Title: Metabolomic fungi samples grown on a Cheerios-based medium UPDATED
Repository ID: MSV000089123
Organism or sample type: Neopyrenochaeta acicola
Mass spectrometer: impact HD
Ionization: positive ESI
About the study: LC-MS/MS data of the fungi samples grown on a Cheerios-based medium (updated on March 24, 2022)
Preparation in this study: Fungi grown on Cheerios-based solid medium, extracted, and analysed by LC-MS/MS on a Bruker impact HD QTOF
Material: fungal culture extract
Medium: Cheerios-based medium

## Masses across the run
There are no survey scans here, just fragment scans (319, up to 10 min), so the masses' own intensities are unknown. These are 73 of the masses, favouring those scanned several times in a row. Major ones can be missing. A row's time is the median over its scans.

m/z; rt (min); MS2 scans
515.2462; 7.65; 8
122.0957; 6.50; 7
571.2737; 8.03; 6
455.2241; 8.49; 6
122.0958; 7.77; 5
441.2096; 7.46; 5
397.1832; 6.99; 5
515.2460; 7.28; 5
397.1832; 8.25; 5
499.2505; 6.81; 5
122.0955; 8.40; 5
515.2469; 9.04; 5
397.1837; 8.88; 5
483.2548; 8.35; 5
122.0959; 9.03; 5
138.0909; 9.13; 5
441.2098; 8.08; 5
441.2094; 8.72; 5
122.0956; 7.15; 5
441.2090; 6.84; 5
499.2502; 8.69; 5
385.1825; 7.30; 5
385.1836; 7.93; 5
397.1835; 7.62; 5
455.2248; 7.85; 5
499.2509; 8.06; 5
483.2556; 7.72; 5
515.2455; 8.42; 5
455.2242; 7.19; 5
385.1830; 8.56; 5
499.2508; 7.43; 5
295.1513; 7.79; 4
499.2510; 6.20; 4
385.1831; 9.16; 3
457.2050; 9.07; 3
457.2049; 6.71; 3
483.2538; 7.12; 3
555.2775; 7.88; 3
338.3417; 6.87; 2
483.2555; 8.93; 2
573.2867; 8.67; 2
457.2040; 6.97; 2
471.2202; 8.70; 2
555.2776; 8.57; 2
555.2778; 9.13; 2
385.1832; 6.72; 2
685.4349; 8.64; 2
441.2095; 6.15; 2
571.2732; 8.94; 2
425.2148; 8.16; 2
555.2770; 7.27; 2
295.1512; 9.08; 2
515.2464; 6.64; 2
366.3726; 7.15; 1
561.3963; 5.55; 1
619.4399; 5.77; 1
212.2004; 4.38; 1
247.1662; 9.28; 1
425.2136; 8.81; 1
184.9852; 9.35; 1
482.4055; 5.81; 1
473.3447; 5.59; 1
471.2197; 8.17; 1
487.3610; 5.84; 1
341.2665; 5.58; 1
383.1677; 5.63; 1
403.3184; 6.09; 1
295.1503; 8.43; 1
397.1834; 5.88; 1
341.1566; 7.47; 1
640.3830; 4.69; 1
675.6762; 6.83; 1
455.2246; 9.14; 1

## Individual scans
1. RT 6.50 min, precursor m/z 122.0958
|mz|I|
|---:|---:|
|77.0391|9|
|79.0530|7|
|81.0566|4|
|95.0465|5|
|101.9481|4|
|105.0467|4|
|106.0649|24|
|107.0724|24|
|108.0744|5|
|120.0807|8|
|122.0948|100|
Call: Ion C8H12N+, likely [M+H]+ of C8H11N; structure open. Confidence 0.88.
Peak formulas, by exact mass: m/z 122.0948 precursor; m/z 107.0724 C7H9N+•; m/z 106.0649 C7H8N+ (CH4 lost); m/z 79.0530 C6H7+ (C2H5N lost); m/z 77.0391 C6H5+ (C2H7N lost)
Possible structures for C8H11N [M+H]+ (probability): 0.21 2,4,6-Trimethylpyridine, Cc1cc(C)nc(C)c1; 0.04 3,5-Xylidine, Cc1cc(C)cc(N)c1; 0.03 2,3-Xylidine, Cc1cccc(N)c1C; 0.03 2,4-Dimethylaniline, Cc1ccc(N)c(C)c1; 0.69 not listed

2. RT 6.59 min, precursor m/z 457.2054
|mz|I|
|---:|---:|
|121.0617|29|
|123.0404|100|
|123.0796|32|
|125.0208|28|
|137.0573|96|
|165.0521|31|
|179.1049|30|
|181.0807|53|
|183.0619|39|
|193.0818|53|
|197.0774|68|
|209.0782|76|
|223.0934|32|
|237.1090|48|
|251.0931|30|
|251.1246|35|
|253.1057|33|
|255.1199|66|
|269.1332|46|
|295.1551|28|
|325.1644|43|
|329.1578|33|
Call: Ion C20H34NaO10+, likely [M+Na]+ of C20H34O10; structure open. This scan alone may not settle the call. Confidence 0.78.
Peak formulas, by exact mass: m/z 325.1644 C17H25O6+; m/z 251.1246 C12H20NaO4+; m/z 125.0208 C4H6NaO3+; m/z 123.0796 C8H11O+

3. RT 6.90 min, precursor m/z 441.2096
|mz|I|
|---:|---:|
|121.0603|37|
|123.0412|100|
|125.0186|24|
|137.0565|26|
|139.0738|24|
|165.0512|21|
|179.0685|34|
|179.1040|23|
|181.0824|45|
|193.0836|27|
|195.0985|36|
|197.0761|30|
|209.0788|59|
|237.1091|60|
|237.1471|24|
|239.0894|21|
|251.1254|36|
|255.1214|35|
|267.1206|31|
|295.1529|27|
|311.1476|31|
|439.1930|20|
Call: Ion C20H34NaO9+, likely [M+Na]+ of C20H34O9; structure open. This scan alone may not settle the call. Confidence 0.81.

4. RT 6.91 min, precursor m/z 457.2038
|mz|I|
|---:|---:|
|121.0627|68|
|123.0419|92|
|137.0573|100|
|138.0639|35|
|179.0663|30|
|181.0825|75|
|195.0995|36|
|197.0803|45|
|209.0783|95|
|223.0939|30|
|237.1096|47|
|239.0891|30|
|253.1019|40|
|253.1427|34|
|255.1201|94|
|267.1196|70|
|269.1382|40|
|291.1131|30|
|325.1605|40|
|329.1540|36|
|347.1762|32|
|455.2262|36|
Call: Ion C20H34NaO10+, likely [M+Na]+ of C20H34O10; structure open. This scan alone may not settle the call. Confidence 0.80.
Peak formulas, by exact mass: m/z 329.1540 C14H26NaO7+; m/z 325.1605 C15H26NaO6+; m/z 269.1382 C14H21O5+

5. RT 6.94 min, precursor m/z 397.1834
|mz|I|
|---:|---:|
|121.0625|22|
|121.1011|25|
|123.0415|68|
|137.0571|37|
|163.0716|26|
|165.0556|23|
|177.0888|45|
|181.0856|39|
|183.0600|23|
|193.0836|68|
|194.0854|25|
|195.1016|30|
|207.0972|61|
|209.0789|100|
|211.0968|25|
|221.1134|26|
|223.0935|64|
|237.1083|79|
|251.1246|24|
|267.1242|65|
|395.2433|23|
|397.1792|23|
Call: Ion C18H30NaO8+, likely [M+Na]+ of C18H30O8; structure open. Confidence 0.86.
Peak formulas, by exact mass: m/z 397.1792 precursor; m/z 251.1246 C12H20NaO4+; m/z 221.1134 C11H18NaO3+; m/z 211.0968 C11H15O4+; m/z 207.0972 C10H16NaO3+; m/z 121.1011 C9H13+

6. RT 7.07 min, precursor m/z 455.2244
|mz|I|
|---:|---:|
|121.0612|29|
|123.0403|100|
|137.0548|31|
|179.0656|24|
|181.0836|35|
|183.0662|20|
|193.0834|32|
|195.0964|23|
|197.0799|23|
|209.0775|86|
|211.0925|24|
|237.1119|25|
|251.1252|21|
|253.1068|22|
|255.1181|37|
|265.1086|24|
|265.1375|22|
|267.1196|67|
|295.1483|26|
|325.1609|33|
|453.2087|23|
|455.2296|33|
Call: Ion C21H36NaO9+, likely [M+Na]+ of C21H36O9; structure open. Confidence 0.81.
Peak formulas, by exact mass: m/z 325.1609 C15H26NaO6+; m/z 253.1068 C13H17O5+; m/z 251.1252 C12H20NaO4+; m/z 211.0925 C9H16NaO4+

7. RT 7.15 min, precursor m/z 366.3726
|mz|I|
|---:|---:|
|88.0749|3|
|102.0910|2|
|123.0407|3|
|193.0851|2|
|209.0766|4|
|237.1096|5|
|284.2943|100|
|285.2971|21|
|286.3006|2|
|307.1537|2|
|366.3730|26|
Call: Tentatively N-cyclohexyloctadecanamide, CCCCCCCCCCCCCCCCCC(=O)NC1CCCCC1 or a related isomer (C24H47NO, [M+H]+). This scan alone may not settle the call. Confidence 0.68.
Peak formulas, by exact mass: m/z 366.3730 precursor; m/z 284.2943 C18H38NO+ (C6H10 lost)

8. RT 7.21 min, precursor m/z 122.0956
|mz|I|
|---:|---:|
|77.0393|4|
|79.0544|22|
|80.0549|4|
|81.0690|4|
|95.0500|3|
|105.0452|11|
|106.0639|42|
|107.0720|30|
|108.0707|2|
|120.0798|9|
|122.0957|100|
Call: Ion C8H12N+, likely [M+H]+ of C8H11N; structure open. Confidence 0.89.
Peak formulas, by exact mass: m/z 122.0957 precursor; m/z 107.0720 C7H9N+•; m/z 106.0639 C7H8N+ (CH4 lost); m/z 81.0690 C6H9+ (C2H3N lost); m/z 79.0544 C6H7+ (C2H5N lost); m/z 77.0393 C6H5+ (C2H7N lost)
Possible structures for C8H11N [M+H]+ (probability): 0.21 2,4,6-Trimethylpyridine, Cc1cc(C)nc(C)c1; 0.04 3,5-Xylidine, Cc1cc(C)cc(N)c1; 0.03 2,3-Xylidine, Cc1cccc(N)c1C; 0.03 2,4-Dimethylaniline, Cc1ccc(N)c(C)c1; 0.69 not listed

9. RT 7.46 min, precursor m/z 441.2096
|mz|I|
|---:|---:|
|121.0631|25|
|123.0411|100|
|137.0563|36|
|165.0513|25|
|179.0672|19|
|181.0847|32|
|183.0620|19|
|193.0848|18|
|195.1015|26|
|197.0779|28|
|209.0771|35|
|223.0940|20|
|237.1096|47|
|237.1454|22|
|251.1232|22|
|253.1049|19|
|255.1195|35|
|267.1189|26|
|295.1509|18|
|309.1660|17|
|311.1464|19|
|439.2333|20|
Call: Ion C20H34NaO9+, likely [M+Na]+ of C20H34O9; structure open. This scan alone may not settle the call. Confidence 0.81.
Peak formulas, by exact mass: m/z 309.1660 C15H26NaO5+; m/z 251.1232 C12H20NaO4+; m/z 237.1454 C12H22NaO3+

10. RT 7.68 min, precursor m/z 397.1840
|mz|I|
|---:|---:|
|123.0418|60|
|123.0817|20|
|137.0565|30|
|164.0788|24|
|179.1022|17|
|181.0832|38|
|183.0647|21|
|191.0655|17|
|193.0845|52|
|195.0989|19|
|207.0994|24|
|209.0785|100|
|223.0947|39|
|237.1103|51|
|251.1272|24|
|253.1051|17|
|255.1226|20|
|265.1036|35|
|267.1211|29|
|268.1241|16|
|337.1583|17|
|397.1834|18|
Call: Ion C18H30NaO8+, likely [M+Na]+ of C18H30O8; structure open. This scan alone may not settle the call. Confidence 0.84.
Peak formulas, by exact mass: m/z 397.1834 precursor; m/z 265.1036 C12H18NaO5+; m/z 251.1272 C14H19O4+; m/z 207.0994 C10H16NaO3+

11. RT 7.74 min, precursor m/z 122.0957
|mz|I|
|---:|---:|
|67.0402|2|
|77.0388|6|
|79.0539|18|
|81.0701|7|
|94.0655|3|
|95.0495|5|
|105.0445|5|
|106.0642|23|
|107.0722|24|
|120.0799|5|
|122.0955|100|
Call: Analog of 3,5-Dimethylpyridine (Cc1cncc(C)c1); mass difference +14.0157, +CH2. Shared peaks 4, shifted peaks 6. Likely C8H11N, observed as [M+H]+. Likely change: one more CH2 (methylated form or homolog). The formula is firmer than the structure.
Peak formulas, by exact mass: m/z 122.0955 precursor; m/z 107.0722 C7H9N+•; m/z 106.0642 C7H8N+ (CH4 lost); m/z 94.0655 C6H8N+ (C2H4 lost); m/z 81.0701 C6H9+ (C2H3N lost); m/z 79.0539 C6H7+ (C2H5N lost); m/z 77.0388 C6H5+ (C2H7N lost)

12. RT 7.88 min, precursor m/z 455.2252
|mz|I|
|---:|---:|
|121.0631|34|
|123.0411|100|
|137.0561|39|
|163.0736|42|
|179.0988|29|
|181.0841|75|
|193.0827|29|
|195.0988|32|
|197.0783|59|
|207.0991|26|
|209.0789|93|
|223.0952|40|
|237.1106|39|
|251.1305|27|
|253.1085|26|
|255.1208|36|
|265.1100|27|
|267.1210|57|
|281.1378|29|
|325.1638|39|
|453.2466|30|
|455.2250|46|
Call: Ion C21H36NaO9+, likely [M+Na]+ of C21H36O9; structure open. This scan alone may not settle the call. Confidence 0.78.
Peak formulas, by exact mass: m/z 455.2250 precursor; m/z 281.1378 C15H21O5+; m/z 207.0991 C10H16NaO3+

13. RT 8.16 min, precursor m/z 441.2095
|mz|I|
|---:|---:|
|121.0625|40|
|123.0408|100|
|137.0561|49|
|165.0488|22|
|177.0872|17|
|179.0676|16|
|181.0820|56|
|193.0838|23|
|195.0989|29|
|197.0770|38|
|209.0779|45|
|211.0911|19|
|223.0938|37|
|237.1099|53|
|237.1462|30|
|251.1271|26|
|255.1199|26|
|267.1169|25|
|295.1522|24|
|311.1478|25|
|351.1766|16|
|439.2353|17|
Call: Ion C20H34NaO9+, likely [M+Na]+ of C20H34O9; structure open. This scan alone may not settle the call. Confidence 0.80.
Peak formulas, by exact mass: m/z 351.1766 C17H28NaO6+ (C3H6O3 lost); m/z 251.1271 C14H19O4+

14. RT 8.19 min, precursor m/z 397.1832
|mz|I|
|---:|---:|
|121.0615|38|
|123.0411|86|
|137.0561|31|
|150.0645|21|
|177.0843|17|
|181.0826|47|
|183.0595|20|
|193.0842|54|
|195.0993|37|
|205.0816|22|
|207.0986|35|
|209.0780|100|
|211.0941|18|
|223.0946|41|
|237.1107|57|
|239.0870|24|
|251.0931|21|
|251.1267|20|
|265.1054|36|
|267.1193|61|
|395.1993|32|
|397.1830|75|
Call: Ion C18H30NaO8+, likely [M+Na]+ of C18H30O8; structure open. Confidence 0.85.
Peak formulas, by exact mass: m/z 397.1830 precursor; m/z 265.1054 C12H18NaO5+; m/z 239.0870 C10H16NaO5+; m/z 211.0941 C9H16NaO4+; m/z 207.0986 C10H16NaO3+; m/z 205.0816 C10H14NaO3+

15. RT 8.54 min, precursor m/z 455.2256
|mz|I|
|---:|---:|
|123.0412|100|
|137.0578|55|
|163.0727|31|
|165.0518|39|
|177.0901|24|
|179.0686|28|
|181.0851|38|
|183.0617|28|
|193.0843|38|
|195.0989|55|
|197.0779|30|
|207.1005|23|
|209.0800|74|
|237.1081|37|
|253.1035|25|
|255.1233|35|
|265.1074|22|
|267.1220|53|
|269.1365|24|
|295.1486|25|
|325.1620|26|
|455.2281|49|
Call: Ion C21H36NaO9+, likely [M+Na]+ of C21H36O9; structure open. Confidence 0.82.
Peak formulas, by exact mass: m/z 455.2281 precursor; m/z 253.1035 C11H18NaO5+; m/z 207.1005 C12H15O3+

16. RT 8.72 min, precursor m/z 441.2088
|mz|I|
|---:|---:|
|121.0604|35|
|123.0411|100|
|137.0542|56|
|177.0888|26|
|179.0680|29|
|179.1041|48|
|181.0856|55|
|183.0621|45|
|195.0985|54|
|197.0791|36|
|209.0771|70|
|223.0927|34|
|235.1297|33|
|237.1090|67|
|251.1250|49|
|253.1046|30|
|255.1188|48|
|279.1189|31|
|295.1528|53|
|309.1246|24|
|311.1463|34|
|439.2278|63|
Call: Ion C20H34NaO9+, likely [M+Na]+ of C20H34O9; structure open. This scan alone may not settle the call. Confidence 0.80.
Peak formulas, by exact mass: m/z 279.1189 C13H20NaO5+; m/z 251.1250 C12H20NaO4+

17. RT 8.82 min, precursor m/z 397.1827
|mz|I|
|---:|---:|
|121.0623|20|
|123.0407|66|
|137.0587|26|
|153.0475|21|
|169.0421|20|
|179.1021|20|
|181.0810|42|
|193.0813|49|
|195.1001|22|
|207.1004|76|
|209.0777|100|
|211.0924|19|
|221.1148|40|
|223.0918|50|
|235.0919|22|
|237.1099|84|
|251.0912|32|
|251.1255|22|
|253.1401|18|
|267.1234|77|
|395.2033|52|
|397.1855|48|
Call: Ion C18H30NaO8+, likely [M+Na]+ of C18H30O8; structure open. This scan alone may not settle the call. Confidence 0.84.
Peak formulas, by exact mass: m/z 397.1855 precursor; m/z 251.1255 C12H20NaO4+; m/z 235.0919 C11H16NaO4+; m/z 221.1148 C11H18NaO3+; m/z 211.0924 C9H16NaO4+; m/z 207.1004 C12H15O3+

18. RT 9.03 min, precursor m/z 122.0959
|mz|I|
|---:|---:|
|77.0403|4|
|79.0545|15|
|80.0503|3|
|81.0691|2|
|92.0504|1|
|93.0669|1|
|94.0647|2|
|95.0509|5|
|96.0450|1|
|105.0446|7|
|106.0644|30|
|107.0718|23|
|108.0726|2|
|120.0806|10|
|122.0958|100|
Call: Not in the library, but it fragments like 3,5-Dimethylpyridine (Cc1cncc(C)c1) offset by +14.0157 = +CH2. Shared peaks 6, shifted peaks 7. That gives C8H11N ([M+H]+). Suggests one more CH2 (methylated form or homolog). The scaffold is a hypothesis.
Peak formulas, by exact mass: m/z 122.0958 precursor; m/z 107.0718 C7H9N+•; m/z 106.0644 C7H8N+ (CH4 lost); m/z 94.0647 C6H8N+ (C2H4 lost); m/z 92.0504 C6H6N+ (C2H6 lost); m/z 81.0691 C6H9+ (C2H3N lost); m/z 80.0503 C5H6N+ (C3H6 lost); m/z 79.0545 C6H7+ (C2H5N lost)

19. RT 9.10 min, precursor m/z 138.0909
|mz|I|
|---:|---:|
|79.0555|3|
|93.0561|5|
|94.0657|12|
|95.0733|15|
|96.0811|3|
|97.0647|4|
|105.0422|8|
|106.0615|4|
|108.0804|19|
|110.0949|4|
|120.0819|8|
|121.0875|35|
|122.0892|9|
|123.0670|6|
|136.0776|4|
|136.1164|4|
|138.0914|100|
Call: Ion C8H12NO+, likely [M+H]+ of C8H11NO; structure open. Confidence 0.91.
Peak formulas, by exact mass: m/z 138.0914 precursor; m/z 123.0670 C7H9NO+•; m/z 121.0875 C8H11N+•; m/z 108.0804 C7H10N+ (CH2O lost); m/z 97.0647 C6H9O+ (C2H3N lost); m/z 96.0811 C6H10N+ (C2H2O lost); m/z 94.0657 C6H8N+ (C2H4O lost); m/z 93.0561 C6H7N+•

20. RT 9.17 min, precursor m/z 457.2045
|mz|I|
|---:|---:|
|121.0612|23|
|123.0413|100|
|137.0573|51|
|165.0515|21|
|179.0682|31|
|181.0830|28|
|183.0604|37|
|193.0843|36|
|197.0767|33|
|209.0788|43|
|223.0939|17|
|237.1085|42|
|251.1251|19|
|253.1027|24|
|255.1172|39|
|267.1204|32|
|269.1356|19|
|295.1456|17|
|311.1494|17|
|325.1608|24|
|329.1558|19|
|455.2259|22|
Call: Ion C20H34NaO10+, likely [M+Na]+ of C20H34O10; structure open. Confidence 0.82.
Peak formulas, by exact mass: m/z 329.1558 C14H26NaO7+; m/z 325.1608 C15H26NaO6+; m/z 311.1494 C16H23O6+; m/z 269.1356 C12H22NaO5+; m/z 253.1027 C11H18NaO5+; m/z 251.1251 C12H20NaO4+

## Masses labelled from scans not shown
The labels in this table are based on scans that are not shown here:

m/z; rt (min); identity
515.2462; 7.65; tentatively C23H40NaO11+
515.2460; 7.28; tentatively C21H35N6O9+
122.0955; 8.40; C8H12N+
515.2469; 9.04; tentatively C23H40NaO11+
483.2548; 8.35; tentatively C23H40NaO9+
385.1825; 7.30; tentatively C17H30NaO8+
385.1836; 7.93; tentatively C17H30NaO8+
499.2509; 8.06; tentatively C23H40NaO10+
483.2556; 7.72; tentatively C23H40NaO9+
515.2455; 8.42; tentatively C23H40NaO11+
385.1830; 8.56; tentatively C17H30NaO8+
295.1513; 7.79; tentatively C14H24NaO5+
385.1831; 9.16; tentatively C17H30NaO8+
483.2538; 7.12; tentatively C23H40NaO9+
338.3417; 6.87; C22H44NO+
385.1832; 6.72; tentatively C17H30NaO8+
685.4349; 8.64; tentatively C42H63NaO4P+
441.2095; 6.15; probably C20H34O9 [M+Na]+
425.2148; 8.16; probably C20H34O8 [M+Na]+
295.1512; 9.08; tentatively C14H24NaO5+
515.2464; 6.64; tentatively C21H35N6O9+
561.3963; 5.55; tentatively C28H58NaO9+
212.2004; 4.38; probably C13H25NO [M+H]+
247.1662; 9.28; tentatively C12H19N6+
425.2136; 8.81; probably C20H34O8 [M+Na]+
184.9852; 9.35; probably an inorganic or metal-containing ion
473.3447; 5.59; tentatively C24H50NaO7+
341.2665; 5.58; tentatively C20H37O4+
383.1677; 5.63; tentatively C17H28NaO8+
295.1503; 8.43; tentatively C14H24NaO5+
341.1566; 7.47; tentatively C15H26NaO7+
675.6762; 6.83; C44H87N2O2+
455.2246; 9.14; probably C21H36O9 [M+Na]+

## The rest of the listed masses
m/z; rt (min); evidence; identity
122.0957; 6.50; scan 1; probably C8H11N [M+H]+
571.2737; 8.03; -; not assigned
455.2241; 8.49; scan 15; probably C21H36O9 [M+Na]+
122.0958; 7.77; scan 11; probably C8H11N [M+H]+
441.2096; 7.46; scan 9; probably C20H34O9 [M+Na]+
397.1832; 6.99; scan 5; probably C18H30O8 [M+Na]+
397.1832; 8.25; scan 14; probably C18H30O8 [M+Na]+
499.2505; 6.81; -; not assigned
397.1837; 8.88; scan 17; probably C18H30O8 [M+Na]+
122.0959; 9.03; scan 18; probably C8H11N [M+H]+
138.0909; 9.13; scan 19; probably C8H11NO [M+H]+
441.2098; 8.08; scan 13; probably C20H34O9 [M+Na]+
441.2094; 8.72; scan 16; probably C20H34O9 [M+Na]+
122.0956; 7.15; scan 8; probably C8H11N [M+H]+
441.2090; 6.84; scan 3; probably C20H34O9 [M+Na]+
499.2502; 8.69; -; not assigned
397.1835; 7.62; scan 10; probably C18H30O8 [M+Na]+
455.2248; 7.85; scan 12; probably C21H36O9 [M+Na]+
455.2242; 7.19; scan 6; probably C21H36O9 [M+Na]+
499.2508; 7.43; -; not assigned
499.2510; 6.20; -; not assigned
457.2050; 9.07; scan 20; probably C20H34O10 [M+Na]+
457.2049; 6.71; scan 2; probably C20H34O10 [M+Na]+
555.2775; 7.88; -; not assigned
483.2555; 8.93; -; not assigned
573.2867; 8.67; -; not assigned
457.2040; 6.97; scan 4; probably C20H34O10 [M+Na]+
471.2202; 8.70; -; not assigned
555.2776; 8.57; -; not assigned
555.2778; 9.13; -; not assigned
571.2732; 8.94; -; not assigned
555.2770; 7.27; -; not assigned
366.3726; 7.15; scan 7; tentatively N-cyclohexyloctadecanamide or an isomer, C24H47NO [M+H]+, usually a lab contaminant
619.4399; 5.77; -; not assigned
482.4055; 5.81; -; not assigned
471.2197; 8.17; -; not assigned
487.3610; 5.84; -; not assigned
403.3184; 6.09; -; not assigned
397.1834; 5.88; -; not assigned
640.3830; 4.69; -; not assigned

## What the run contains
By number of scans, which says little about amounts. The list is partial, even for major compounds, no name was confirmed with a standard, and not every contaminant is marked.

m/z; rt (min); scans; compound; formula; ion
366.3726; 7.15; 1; tentatively N-cyclohexyloctadecanamide or an isomer, usually a lab contaminant; C24H47NO; [M+H]+